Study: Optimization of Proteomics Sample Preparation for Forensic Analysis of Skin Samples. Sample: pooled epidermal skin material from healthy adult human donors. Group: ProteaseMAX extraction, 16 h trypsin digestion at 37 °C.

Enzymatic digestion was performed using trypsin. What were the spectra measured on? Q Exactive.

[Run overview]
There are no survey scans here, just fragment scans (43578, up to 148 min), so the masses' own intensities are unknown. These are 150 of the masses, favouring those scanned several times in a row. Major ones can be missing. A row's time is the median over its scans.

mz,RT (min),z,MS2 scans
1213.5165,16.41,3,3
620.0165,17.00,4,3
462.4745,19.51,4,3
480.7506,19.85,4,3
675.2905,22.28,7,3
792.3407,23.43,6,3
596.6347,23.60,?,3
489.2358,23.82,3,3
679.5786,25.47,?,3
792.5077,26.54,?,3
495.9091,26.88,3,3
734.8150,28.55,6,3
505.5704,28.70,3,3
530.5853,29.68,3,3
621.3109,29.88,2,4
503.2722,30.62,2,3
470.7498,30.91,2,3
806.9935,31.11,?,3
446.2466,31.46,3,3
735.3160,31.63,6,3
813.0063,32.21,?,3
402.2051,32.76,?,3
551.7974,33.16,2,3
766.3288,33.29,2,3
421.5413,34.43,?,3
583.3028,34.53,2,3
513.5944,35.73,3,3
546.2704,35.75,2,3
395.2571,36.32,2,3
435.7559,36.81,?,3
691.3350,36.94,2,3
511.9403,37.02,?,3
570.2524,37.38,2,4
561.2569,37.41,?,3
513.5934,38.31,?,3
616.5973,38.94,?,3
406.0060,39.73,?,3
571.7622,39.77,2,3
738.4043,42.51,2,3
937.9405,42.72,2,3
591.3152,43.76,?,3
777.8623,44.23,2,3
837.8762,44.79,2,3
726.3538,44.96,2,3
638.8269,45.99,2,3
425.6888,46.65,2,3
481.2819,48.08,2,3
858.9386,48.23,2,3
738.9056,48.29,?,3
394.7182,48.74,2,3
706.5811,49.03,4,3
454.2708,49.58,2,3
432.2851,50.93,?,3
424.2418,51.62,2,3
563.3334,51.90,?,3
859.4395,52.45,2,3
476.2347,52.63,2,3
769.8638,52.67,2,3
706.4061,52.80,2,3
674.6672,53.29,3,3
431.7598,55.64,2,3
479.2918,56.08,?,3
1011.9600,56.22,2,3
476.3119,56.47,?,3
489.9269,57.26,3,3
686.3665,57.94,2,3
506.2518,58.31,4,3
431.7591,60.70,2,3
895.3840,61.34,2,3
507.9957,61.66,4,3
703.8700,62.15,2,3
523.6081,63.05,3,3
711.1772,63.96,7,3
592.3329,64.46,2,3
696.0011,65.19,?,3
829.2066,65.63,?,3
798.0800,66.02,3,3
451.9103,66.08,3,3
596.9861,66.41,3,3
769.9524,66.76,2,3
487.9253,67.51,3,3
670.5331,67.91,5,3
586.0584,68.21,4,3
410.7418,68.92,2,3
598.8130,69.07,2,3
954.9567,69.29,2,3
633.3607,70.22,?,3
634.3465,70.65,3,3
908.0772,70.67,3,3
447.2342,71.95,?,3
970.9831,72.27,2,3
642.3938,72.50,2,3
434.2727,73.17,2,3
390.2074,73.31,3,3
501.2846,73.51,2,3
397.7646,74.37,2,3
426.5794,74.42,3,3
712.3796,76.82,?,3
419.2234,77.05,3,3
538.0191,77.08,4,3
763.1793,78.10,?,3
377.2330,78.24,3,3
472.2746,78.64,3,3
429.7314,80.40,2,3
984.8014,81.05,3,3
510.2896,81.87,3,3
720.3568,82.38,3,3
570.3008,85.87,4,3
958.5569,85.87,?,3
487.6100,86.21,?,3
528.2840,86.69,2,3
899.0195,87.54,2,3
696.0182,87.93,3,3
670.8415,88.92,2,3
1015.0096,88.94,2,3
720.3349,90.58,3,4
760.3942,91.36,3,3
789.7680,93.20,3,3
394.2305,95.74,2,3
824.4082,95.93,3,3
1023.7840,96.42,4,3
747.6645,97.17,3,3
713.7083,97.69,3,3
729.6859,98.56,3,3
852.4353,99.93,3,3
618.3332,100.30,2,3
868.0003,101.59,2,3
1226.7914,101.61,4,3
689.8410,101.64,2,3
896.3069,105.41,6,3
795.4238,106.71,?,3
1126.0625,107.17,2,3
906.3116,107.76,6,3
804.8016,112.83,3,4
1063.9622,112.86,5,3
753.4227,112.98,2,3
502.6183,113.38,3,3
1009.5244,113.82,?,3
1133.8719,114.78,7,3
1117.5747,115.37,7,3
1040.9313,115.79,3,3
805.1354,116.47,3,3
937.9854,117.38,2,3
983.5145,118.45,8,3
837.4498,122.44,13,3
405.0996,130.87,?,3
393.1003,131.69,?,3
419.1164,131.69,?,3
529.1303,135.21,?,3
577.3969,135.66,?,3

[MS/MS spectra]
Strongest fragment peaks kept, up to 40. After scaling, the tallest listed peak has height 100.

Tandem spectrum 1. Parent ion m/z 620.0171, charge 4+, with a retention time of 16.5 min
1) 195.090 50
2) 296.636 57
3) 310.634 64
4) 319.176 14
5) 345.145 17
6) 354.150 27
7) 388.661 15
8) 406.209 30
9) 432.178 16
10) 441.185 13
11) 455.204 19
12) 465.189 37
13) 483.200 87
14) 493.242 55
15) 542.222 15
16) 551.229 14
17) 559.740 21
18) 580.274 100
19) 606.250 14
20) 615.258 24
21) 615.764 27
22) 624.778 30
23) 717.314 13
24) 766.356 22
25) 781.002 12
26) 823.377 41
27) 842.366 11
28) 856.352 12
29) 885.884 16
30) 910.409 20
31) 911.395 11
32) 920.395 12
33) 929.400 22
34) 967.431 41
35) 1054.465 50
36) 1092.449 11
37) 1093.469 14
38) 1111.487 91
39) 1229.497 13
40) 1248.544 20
Labelled peaks: 319.176 is y3, 406.209 is y4, 493.242 is y5, 580.274 is y6, 766.356 is y7, 823.377 is y8, 910.409 is y9, 967.431 is y10, 1054.465 is y11, 1111.487 is y12, 1248.544 is y13, 624.778 is y13++, 717.314 is y15++, 842.366 is y17++, 885.884 is y18++, 929.400 is y19++, 195.090 is b2, 483.200 is b6, 310.634 is b7++, 354.150 is b8++, 441.185 is b10++, 551.229 is b12++, 1229.497 is b13, 615.258 is b13++, 856.352 is b19++, 1093.469 is y12-H2O, 920.395 is y19-H2O++, 465.189 is b6-H2O, 345.145 is b8-H2O++, 388.661 is b9-H2O++, 432.178 is b10-H2O++, 542.222 is b12-H2O++, 606.250 is b13-H2O++, 455.204 is a6, 615.764 is prec-NH3++++
Proposed peptides:
1. HGSGSGHSSSYGQHGSGSGWSSSSGR [99%]

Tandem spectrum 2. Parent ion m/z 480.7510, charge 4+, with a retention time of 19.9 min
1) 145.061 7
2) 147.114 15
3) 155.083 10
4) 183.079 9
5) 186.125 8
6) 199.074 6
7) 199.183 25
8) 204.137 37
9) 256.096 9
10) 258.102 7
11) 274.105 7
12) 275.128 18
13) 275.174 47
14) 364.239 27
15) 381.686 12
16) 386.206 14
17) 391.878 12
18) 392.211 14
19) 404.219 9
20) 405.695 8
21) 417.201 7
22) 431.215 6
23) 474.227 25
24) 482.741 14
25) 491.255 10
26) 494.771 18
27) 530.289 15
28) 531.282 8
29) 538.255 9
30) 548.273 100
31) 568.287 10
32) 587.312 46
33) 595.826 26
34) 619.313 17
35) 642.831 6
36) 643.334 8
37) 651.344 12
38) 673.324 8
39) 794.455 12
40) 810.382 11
Labelled peaks: 147.114 is y1, 204.137 is y2, 275.174 is y3, 404.219 is y4, 491.255 is y5, 548.273 is y6, 619.313 is y7, 431.215 is y9++, 364.239 is b3, 794.455 is b7, 494.771 is b9++, 530.289 is b10++, 587.312 is b11++, 391.878 is b11+++, 651.344 is b12++, 186.125 is y2-H2O, 386.206 is y4-H2O, 474.227 is y5-NH3, 673.324 is y14-NH3++, 642.831 is b12-NH3++, 199.183 is a2, 145.061 is int(GS), 256.096 is int(GSE-H2O), 274.105 is int(GSE), 275.128 is int(HH), 392.211 is b11+++ iso1, 643.334 is b12-NH3++ iso1
Proposed peptides:
1. LIHHGVHHGANQAGSEAGK [99%]

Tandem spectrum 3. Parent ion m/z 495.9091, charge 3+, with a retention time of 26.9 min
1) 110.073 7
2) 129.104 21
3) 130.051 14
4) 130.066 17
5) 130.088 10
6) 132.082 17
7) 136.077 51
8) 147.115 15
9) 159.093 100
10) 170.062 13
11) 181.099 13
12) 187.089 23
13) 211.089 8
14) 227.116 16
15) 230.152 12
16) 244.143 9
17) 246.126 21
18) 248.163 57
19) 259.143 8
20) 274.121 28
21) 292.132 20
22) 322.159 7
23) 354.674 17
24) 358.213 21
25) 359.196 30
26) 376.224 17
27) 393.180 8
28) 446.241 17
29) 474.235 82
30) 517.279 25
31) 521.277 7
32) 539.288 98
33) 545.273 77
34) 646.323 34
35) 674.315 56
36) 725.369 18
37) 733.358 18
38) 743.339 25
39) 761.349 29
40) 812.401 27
Labelled peaks: 147.115 is y1, 248.163 is y2, 376.224 is y3, 539.288 is y4, 725.369 is y5, 812.401 is y6, 244.143 is b2, 474.235 is b4, 545.273 is b5, 674.315 is b6, 761.349 is b7, 129.104 is y1-H2O, 130.088 is y1-NH3, 230.152 is y2-H2O, 358.213 is y3-H2O, 359.196 is y3-NH3, 521.277 is y4-H2O, 354.674 is y5-NH3++, 227.116 is b2-NH3, 743.339 is b7-H2O, 446.241 is a4, 517.279 is a5, 646.323 is a6, 733.358 is a7, 246.126 is int(SW-CO), 274.121 is int(SW), 292.132 is int(YQ), 393.180 is int(YQT), 136.077 is imm Y, 159.093 is imm W
Proposed peptides:
1. SRTEAESWYQTK [99%]

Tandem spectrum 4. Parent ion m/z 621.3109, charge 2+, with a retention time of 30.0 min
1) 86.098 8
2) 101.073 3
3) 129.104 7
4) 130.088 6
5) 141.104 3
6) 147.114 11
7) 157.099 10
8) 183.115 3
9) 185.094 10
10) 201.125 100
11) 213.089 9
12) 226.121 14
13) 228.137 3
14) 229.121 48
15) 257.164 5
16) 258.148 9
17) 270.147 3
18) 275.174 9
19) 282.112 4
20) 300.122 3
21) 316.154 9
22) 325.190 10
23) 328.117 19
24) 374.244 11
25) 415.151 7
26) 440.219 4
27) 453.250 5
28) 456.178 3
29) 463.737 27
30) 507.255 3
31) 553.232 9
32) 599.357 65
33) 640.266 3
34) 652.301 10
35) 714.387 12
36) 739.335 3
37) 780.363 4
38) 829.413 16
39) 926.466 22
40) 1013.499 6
Labelled peaks: 147.114 is y1, 275.174 is y2, 374.244 is y3, 599.357 is y5, 714.387 is y6, 829.413 is y7, 926.466 is y8, 463.737 is y8++, 1013.499 is y9, 507.255 is y9++, 229.121 is b2, 316.154 is b3, 129.104 is y1-H2O, 130.088 is y1-NH3, 257.164 is y2-H2O, 258.148 is y2-NH3, 201.125 is a2, 157.099 is int(SP-CO), 185.094 is int(SP), 213.089 is int(PD), 226.121 is int(PQ), 228.137 is int(QV), 282.112 is int(SPD-H2O), 300.122 is int(SPD), 325.190 is int(PQV), 328.117 is int(PDD), 415.151 is int(SPDD), 440.219 is int(DPQV), 453.250 is int(PQVQ), 456.178 is int(DDPQ), 553.232 is int(PDDPQ), 652.301 is int(PDDPQV), 86.098 is imm L/I, 101.073 is imm Q
Proposed peptides:
1. DLSPDDPQVQK [99%]

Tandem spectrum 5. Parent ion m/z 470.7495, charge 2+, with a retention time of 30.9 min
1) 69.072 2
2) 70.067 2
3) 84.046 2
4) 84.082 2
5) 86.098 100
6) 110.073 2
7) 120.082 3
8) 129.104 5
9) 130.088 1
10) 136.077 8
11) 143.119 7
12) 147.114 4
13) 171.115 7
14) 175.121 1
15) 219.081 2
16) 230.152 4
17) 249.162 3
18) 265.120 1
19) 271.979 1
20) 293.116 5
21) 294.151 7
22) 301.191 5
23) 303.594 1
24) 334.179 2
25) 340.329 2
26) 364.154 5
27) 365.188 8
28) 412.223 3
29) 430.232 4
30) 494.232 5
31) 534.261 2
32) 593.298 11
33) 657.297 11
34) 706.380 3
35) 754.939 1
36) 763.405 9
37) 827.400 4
Labelled peaks: 147.114 is y1, 294.151 is y2, 365.188 is y3, 494.232 is y4, 657.297 is y5, 827.400 is y7, 171.115 is b2, 129.104 is y1-H2O, 130.088 is y1-NH3, 230.152 is y2-CH4SO, 301.191 is y3-CH4SO, 430.232 is y4-CH4SO, 593.298 is y5-CH4SO, 706.380 is y6-CH4SO, 763.405 is y7-CH4SO, 143.119 is a2, 219.081 is int(AM(ox)), 265.120 is int(YE-CO), 293.116 is int(YE), 334.179 is int(GIY), 364.154 is int(YEA), 84.046 is imm E-H2O, 84.082 is imm K-NH3, 86.098 is imm L/I, 136.077 is imm Y
Proposed peptides:
1. LGIYEAM(ox)K [99%]

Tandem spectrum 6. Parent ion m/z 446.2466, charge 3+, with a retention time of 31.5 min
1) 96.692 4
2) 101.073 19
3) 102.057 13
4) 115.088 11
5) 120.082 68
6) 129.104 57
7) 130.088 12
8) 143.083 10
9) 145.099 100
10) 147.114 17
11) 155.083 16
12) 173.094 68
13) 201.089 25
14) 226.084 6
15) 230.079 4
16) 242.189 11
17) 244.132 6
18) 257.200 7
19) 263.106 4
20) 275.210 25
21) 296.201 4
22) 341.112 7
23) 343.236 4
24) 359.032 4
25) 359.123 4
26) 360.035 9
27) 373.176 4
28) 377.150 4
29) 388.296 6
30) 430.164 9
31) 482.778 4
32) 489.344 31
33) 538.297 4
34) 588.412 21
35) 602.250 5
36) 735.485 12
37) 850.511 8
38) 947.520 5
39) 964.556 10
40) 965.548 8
Labelled peaks: 147.114 is y1, 275.210 is y2, 388.296 is y3, 489.344 is y4, 588.412 is y5, 735.485 is y6, 850.511 is y7, 964.556 is y8, 482.778 is y8++, 173.094 is b2, 244.132 is b3, 373.176 is b4, 602.250 is b6, 129.104 is y1-H2O, 130.088 is y1-NH3, 257.200 is y2-H2O, 538.297 is y9-H2O++, 155.083 is b2-H2O, 145.099 is a2, 115.088 is int(AA-CO), 143.083 is int(AA), 201.089 is int(AE), 230.079 is int(ND), 242.189 is int(LK), 263.106 is int(DF), 341.112 is int(END-H2O), 343.236 is int(TLK), 359.123 is int(END), 377.150 is int(NDF), 430.164 is int(AEND), 102.057 is imm E, 120.082 is imm F
Proposed peptides:
1. TAAENDFVTLKK [99%]

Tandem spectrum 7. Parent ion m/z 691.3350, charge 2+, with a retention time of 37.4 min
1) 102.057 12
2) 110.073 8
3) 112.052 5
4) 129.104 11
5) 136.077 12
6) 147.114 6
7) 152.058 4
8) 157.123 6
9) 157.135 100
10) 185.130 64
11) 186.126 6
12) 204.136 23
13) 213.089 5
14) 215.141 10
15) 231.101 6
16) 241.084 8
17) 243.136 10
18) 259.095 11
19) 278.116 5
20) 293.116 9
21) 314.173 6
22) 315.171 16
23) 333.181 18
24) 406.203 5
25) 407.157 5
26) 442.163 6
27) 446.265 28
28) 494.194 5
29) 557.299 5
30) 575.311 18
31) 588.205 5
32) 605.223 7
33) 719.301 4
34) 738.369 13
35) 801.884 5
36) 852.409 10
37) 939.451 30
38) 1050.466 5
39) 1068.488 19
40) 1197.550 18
Labelled peaks: 147.114 is y1, 204.136 is y2, 333.181 is y3, 446.265 is y4, 575.311 is y5, 738.369 is y6, 852.409 is y7, 939.451 is y8, 1068.488 is y9, 1197.550 is y10, 185.130 is b2, 314.173 is b3, 129.104 is y1-H2O, 186.126 is y2-H2O, 315.171 is y3-H2O, 557.299 is y5-H2O, 157.135 is a2, 215.141 is int(LE-CO), 231.101 is int(EE-CO), 241.084 is int(EE-H2O), 243.136 is int(LE), 259.095 is int(EE), 278.116 is int(NY), 293.116 is int(YE), 406.203 is int(YEL), 407.157 is int(NYE), 494.194 is int(ESNY), 102.057 is imm E, 136.077 is imm Y
Proposed peptides:
1. ALEESNYELEGK [99%]

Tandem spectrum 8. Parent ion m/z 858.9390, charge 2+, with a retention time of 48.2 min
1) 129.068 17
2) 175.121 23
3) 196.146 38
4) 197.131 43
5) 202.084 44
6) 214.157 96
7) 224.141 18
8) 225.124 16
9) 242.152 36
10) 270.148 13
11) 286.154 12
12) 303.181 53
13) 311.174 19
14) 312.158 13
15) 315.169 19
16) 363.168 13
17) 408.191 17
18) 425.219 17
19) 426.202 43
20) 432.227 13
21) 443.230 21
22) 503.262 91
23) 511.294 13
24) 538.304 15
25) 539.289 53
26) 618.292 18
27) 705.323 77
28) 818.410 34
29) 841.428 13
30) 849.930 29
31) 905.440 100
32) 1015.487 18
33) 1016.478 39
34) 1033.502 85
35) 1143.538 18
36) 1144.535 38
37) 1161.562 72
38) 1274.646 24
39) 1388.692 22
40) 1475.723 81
Labelled peaks: 175.121 is y1, 303.181 is y2, 432.227 is y3, 503.262 is y4, 618.292 is y5, 705.323 is y6, 818.410 is y7, 905.440 is y8, 1033.502 is y9, 1161.562 is y10, 1274.646 is y11, 1388.692 is y12, 1475.723 is y13, 242.152 is b2, 443.230 is b4, 286.154 is y2-NH3, 1015.487 is y9-H2O, 1016.478 is y9-NH3, 1144.535 is y10-NH3, 224.141 is b2-H2O, 225.124 is b2-NH3, 311.174 is b3-H2O, 312.158 is b3-NH3, 425.219 is b4-H2O, 426.202 is b4-NH3, 538.304 is b5-H2O, 539.289 is b5-NH3, 214.157 is a2, 849.930 is prec-H2O++, 202.084 is int(SN), 315.169 is int(ISN)
Proposed peptides:
1. QISNLQQSISDAEQR [99%]

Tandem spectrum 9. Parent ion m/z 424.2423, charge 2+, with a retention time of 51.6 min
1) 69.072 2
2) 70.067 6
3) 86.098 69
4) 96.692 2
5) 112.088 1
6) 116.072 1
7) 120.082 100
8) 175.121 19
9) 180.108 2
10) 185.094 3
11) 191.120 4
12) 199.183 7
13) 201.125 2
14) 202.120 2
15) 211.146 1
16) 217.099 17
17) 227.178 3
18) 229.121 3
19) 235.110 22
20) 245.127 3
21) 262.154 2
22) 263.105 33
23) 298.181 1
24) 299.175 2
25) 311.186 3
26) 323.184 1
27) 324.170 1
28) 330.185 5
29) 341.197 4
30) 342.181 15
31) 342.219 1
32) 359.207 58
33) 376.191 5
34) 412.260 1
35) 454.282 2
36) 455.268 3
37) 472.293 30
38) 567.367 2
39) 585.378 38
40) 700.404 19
Labelled peaks: 175.121 is y1, 262.154 is y2, 359.207 is y3, 472.293 is y4, 585.378 is y5, 700.404 is y6, 263.105 is b2, 376.191 is b3, 245.127 is y2-NH3, 341.197 is y3-H2O, 342.181 is y3-NH3, 454.282 is y4-H2O, 455.268 is y4-NH3, 567.367 is y5-H2O, 235.110 is a2, 185.094 is int(PS), 199.183 is int(IL-CO), 201.125 is int(DI-CO), 211.146 is int(LP), 227.178 is int(IL), 229.121 is int(DI), 298.181 is int(LPS), 70.067 is imm P, 86.098 is imm L/I, 112.088 is imm R-NH3, 120.082 is imm F
Proposed peptides:
1. FDILPSR [99%]

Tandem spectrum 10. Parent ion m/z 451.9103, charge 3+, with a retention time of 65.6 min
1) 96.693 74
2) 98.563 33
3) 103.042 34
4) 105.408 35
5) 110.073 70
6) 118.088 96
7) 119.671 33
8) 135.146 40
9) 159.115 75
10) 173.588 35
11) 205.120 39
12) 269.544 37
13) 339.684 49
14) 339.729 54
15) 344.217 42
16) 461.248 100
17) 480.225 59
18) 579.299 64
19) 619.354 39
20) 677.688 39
Labelled peaks: 118.088 is y1, 205.120 is y2, 480.225 is b5, 579.299 is b6, 461.248 is b9++, 110.073 is imm H
Proposed peptides:
1. GAVHDVKDVLDSV [90%]

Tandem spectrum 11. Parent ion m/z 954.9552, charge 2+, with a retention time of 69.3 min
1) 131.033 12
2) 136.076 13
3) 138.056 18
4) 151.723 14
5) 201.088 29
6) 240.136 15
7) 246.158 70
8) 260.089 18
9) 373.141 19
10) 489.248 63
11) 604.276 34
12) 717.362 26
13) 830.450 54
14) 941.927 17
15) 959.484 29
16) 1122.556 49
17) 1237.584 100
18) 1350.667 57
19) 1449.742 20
Labelled peaks: 246.158 is y2, 489.248 is y4, 604.276 is y5, 717.362 is y6, 830.450 is y7, 959.484 is y8, 1122.556 is y9, 1237.584 is y10, 1350.667 is y11, 1449.742 is y12, 201.088 is b2, 373.141 is b4, 260.089 is int(DGS), 136.076 is imm Y
Proposed peptides:
1. AEDGSVIDYELIDQDAR [99%]

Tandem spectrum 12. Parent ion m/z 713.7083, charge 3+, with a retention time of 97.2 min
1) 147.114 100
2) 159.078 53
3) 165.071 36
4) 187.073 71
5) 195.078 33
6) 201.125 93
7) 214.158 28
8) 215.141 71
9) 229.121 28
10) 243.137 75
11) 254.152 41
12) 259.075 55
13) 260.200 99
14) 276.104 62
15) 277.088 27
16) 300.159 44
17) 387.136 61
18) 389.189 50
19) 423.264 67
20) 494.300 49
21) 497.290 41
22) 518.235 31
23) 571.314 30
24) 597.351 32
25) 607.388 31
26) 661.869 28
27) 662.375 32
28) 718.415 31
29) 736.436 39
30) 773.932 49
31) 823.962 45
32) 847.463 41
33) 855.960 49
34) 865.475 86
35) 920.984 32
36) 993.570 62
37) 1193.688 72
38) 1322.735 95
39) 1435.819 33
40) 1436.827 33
Labelled peaks: 147.114 is y1, 260.200 is y2, 423.264 is y3, 494.300 is y4, 607.388 is y5, 736.436 is y6, 865.475 is y7, 993.570 is y8, 497.290 is y8++, 1193.688 is y10, 597.351 is y10++, 1322.735 is y11, 661.869 is y11++, 1435.819 is y12, 718.415 is y12++, 855.960 is y14++, 187.073 is b2, 300.159 is b3, 847.463 is y7-H2O, 773.932 is y13-NH3++, 823.962 is y14-CH4SO++, 159.078 is a2, 201.125 is int(SL), 215.141 is int(LE-CO), 229.121 is int(DL), 243.137 is int(LE), 259.075 is int(EM(ox)-H2O), 276.104 is int(M(ox)Q), 277.088 is int(EM(ox)), 389.189 is int(M(ox)QI), 518.235 is int(LEM(ox)Q), 662.375 is y11++ iso1, 1436.827 is y12 iso1
Proposed peptides:
1. ADLEM(ox)QIESLKEELAYLK [99%]

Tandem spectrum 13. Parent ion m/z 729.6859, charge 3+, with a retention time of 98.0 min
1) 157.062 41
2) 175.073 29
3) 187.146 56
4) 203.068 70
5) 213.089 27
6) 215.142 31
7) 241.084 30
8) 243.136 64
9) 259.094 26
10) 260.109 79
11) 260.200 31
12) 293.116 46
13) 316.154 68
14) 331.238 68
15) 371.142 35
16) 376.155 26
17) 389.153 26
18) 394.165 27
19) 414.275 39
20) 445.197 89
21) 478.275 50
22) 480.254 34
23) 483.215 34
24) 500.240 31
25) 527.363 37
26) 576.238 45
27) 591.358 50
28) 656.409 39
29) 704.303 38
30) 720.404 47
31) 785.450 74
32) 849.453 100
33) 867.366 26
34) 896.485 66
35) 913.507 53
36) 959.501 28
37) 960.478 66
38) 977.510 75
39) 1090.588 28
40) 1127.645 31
Labelled peaks: 260.200 is y2, 331.238 is y3, 478.275 is y4, 591.358 is y5, 720.404 is y6, 849.453 is y7, 977.510 is y8, 1090.588 is y9, 203.068 is b2, 316.154 is b3, 445.197 is b4, 576.238 is b5, 704.303 is b6, 867.366 is b7, 414.275 is y4-CH4SO, 527.363 is y5-CH4SO, 656.409 is y6-CH4SO, 785.450 is y7-CH4SO, 913.507 is y8-CH4SO, 959.501 is y8-H2O, 960.478 is y8-NH3, 480.254 is y8-H2O++, 1127.645 is y10-CH4SO, 175.073 is a2, 187.146 is int(TL-CO), 215.142 is int(TL), 241.084 is int(EE-H2O), 243.136 is int(LE), 259.094 is int(EE), 260.109 is int(MQ), 293.116 is int(YE), 371.142 is int(EMQ-H2O), 376.155 is int(YET-H2O), 389.153 is int(EMQ), 394.165 is int(YET), 500.240 is int(LQEE)
Proposed peptides:
1. SDLEMQYETLQEELM(ox)ALK [99%]

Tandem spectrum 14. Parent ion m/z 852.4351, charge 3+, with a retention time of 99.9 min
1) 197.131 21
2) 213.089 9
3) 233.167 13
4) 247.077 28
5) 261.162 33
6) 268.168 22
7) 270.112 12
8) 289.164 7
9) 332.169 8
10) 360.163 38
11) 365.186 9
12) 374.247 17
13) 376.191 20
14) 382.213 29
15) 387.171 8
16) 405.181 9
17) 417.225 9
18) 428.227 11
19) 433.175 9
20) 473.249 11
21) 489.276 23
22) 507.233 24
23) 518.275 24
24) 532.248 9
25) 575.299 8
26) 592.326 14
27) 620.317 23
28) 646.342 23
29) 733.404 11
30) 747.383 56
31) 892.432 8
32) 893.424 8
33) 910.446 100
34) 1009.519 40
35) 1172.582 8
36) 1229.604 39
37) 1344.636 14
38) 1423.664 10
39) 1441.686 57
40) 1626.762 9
Labelled peaks: 289.164 is y2, 417.225 is y3, 518.275 is y4, 747.383 is y6, 910.446 is y7, 1009.519 is y8, 1172.582 is y9, 1229.604 is y10, 1344.636 is y11, 1441.686 is y12, 1626.762 is y14, 247.077 is b2, 360.163 is b3, 507.233 is b4, 620.317 is b5, 733.404 is b6, 365.186 is y6-H2O++, 892.432 is y7-H2O, 893.424 is y7-NH3, 1423.664 is y12-H2O, 332.169 is a3, 592.326 is a5, 197.131 is int(PV), 213.089 is int(PD), 233.167 is int(IF-CO), 261.162 is int(IF), 268.168 is int(PVA), 270.112 is int(PDG), 374.247 is int(IFL), 376.191 is int(DIF), 382.213 is int(PVAN), 433.175 is int(PDGY), 489.276 is int(DIFL), 532.248 is int(PDGYV)
Proposed peptides:
1. MDIFLLPVANPDGYVYTQTQNR [99%]

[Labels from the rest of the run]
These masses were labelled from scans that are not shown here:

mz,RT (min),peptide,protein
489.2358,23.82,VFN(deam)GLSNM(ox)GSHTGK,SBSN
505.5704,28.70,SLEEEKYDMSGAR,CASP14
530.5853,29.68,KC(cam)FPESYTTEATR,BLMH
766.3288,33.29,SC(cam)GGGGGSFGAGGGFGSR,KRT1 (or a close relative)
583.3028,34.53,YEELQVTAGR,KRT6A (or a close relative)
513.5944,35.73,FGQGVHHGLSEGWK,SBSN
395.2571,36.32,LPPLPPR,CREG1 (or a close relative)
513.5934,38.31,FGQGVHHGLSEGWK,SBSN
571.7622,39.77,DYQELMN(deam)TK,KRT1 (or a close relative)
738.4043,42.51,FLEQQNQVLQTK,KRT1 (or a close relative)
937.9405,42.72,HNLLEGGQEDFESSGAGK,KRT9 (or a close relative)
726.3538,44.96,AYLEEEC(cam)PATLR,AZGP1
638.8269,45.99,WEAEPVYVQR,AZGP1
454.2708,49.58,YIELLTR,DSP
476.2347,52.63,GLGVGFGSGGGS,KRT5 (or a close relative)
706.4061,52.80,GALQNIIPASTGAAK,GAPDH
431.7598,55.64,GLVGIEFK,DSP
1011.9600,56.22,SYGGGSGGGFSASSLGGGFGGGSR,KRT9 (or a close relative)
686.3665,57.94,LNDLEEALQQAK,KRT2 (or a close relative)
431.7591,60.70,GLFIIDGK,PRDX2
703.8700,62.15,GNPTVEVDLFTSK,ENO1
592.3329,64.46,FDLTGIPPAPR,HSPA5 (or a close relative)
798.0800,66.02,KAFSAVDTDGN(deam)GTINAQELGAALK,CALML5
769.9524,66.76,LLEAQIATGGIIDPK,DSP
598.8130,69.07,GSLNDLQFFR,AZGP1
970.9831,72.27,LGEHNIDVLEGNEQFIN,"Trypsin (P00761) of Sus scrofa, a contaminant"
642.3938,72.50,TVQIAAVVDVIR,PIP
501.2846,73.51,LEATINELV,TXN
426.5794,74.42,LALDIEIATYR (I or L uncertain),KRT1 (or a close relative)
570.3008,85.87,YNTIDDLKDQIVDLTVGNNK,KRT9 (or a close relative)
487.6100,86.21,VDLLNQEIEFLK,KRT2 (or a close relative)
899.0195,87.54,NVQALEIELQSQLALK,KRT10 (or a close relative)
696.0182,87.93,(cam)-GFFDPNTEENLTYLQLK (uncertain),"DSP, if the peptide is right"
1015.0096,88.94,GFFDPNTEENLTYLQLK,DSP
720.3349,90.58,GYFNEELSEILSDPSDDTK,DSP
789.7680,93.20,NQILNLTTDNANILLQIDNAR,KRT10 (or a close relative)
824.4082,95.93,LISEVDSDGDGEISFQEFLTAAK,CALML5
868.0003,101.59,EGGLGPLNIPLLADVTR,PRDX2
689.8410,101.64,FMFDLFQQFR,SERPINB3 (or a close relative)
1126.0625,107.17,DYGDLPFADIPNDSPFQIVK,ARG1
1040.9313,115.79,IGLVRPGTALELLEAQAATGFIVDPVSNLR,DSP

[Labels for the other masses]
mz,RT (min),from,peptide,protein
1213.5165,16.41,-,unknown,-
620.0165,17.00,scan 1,HGSGSGHSSSYGQHGSGSGWSSSSGR,HRNR
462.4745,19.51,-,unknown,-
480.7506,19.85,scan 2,LIHHGVHHGANQAGSEAGK,SBSN
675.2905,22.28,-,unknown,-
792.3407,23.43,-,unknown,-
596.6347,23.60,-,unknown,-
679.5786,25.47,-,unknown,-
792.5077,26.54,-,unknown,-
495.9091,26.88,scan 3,SRTEAESWYQTK,KRT5 (or a close relative)
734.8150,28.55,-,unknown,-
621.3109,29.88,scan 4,DLSPDDPQVQK,CST6
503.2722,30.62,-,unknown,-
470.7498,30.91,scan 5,LGIYEAM(ox)K,DSP
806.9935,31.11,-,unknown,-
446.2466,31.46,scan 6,TAAENDFVTLKK,KRT2 (or a close relative)
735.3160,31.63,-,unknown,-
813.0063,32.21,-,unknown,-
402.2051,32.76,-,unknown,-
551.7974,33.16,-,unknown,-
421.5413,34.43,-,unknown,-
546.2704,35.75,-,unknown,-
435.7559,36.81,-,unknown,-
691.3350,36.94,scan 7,ALEESNYELEGK,KRT10 (or a close relative)
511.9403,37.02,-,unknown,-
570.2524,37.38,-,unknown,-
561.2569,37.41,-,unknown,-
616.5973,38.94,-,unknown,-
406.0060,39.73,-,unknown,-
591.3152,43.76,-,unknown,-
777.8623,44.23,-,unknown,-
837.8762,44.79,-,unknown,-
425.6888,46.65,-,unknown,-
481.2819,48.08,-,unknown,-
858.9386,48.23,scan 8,QISNLQQSISDAEQR,KRT1 (or a close relative)
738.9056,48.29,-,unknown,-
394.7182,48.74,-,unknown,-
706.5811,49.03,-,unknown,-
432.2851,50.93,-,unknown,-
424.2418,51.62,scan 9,FDILPSR,TGM3
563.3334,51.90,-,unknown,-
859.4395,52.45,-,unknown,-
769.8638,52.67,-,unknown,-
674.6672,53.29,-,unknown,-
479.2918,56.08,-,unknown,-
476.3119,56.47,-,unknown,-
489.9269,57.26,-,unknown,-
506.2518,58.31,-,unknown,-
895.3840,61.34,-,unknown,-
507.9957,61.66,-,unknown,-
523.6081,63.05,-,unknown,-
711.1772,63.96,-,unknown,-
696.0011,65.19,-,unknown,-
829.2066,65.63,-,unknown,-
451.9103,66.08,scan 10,GAVHDVKDVLDSV,DCD
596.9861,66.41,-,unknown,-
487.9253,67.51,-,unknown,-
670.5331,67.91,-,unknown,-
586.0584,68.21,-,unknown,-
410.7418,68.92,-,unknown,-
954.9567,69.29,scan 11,AEDGSVIDYELIDQDAR,ANXA2
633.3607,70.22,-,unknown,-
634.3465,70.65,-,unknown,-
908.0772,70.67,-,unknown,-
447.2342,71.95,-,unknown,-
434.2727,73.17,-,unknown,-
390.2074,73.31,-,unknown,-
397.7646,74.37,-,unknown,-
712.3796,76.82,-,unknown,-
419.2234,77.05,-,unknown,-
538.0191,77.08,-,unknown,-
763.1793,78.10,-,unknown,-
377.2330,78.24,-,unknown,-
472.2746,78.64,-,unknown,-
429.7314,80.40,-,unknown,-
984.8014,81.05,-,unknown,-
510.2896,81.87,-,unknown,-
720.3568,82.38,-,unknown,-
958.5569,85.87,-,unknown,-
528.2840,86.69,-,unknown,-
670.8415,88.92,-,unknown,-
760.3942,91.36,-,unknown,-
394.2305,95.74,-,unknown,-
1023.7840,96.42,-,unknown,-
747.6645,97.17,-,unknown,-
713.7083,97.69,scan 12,ADLEM(ox)QIESLKEELAYLK,KRT14 (or a close relative)
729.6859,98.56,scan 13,SDLEMQYETLQEELM(ox)ALK,KRT9 (or a close relative)
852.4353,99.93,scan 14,MDIFLLPVANPDGYVYTQTQNR,CPA4
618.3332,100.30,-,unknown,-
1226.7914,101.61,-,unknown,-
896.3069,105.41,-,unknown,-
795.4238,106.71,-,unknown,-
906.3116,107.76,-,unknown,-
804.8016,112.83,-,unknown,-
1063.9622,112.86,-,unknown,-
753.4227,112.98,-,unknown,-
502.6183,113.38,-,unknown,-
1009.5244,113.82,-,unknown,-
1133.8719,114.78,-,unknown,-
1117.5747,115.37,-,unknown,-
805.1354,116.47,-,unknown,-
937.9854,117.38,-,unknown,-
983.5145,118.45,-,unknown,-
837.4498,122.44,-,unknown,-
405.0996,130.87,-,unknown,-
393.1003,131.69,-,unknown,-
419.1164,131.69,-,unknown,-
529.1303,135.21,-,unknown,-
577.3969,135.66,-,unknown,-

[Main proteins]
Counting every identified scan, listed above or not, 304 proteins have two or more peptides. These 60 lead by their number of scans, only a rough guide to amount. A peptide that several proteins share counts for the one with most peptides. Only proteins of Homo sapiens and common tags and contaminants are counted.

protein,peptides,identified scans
"Keratin, type II cytoskeletal 1 (KRT1, P04264)",109,734
"Keratin, type I cytoskeletal 9 (KRT9, P35527)",92,601
"Keratin, type I cytoskeletal 10 (KRT10, P13645)",58,252
"Keratin, type II cytoskeletal 2 epidermal (KRT2, P35908)",51,230
"Desmoplakin (DSP, P15924)",99,221
"Suprabasin (SBSN, Q6UWP8)",32,155
"Albumin (ALB, P02768)",41,150
"Desmoglein-1 (DSG1, Q02413)",41,140
"Keratin, type I cytoskeletal 14 (KRT14, P02533)",30,124
"Desmocollin-1 (DSC1, Q08554)",41,115
"Trypsin (P00761, Sus scrofa), a common contaminant",24,108
"Keratin, type II cytoskeletal 5 (KRT5, P13647)",26,102
"Arginase-1 (ARG1, P05089)",26,97
"Protein-glutamine gamma-glutamyltransferase E (TGM3, Q08188)",36,93
"Zinc-alpha-2-glycoprotein (AZGP1, P25311)",21,76
"Annexin A2 (ANXA2, P07355)",20,76
"Caspase-14 (CASP14, P31944)",20,76
"Glyceraldehyde-3-phosphate dehydrogenase (GAPDH, P04406)",25,70
"Alpha-enolase (ENO1, P06733)",23,69
"Junction plakoglobin (JUP, P14923)",37,61
"Desmocollin-3 (DSC3, Q14574)",32,61
"Hornerin (HRNR, Q86YZ3)",25,57
"Serpin B12 (SERPINB12, Q96P63)",24,55
"Serpin A12 (SERPINA12, Q8IW75)",22,55
"Cystatin-A (CSTA, P01040)",13,53
"Catalase (CAT, P04040)",24,48
"Dermcidin (DCD, P81605)",13,48
"Serpin B3 (SERPINB3, P29508)",22,47
Immunoglobulin gamma-1 heavy chain (P0DOX5) (or a close relative),14,46
"Endoplasmic reticulum chaperone BiP (HSPA5, P11021)",19,43
"Calmodulin-like protein 5 (CALML5, Q9NZT1)",11,42
"Filaggrin-2 (FLG2, Q5D862)",15,41
"Keratin, type II cytoskeletal 6A (KRT6A, P02538)",18,40
"Corneodesmosin (CDSN, Q15517)",15,40
"Fatty acid-binding protein 5 (FABP5, Q01469)",11,39
"Elongation factor 2 (EEF2, P13639)",23,34
"Keratin, type I cytoskeletal 16 (KRT16, P08779)",15,34
"Peroxiredoxin-2 (PRDX2, P32119)",9,34
"Cathepsin D (CTSD, P07339)",12,31
"Pyruvate kinase PKM (PKM, P14618)",17,30
"Prelamin-A/C (LMNA, P02545)",19,29
"Triosephosphate isomerase (TPI1, P60174)",15,29
"Serpin B7 (SERPINB7, O75635)",14,28
"Gamma-glutamyl hydrolase (GGH, Q92820)",12,28
"Immunoglobulin kappa constant (IGKC, P01834)",6,28
"Vinculin (VCL, P18206)",18,27
"Ubiquitin-ribosomal protein eL40 fusion protein (UBA52, P62987) (or a close relative)",4,27
"Myosin-9 (MYH9, P35579)",18,26
"Keratin, type II cytoskeletal 78 (KRT78, Q8N1N4)",16,25
"Purine nucleoside phosphorylase (PNP, P00491)",15,25
"Bleomycin hydrolase (BLMH, Q13867)",14,25
"Actin, cytoplasmic 2 (ACTG1, P63261)",11,25
"Plectin (PLEC, Q15149)",20,24
"Gelsolin (GSN, P06396)",15,24
"Filaggrin (FLG, P20930)",11,24
"Prolactin-inducible protein (PIP, P12273)",9,23
"Dermokine (DMKN, Q6E0U4)",6,23
"Cystatin-M (CST6, Q15828)",10,22
"Carboxypeptidase A4 (CPA4, Q9UI42)",8,22
"Thioredoxin (TXN, P10599)",7,22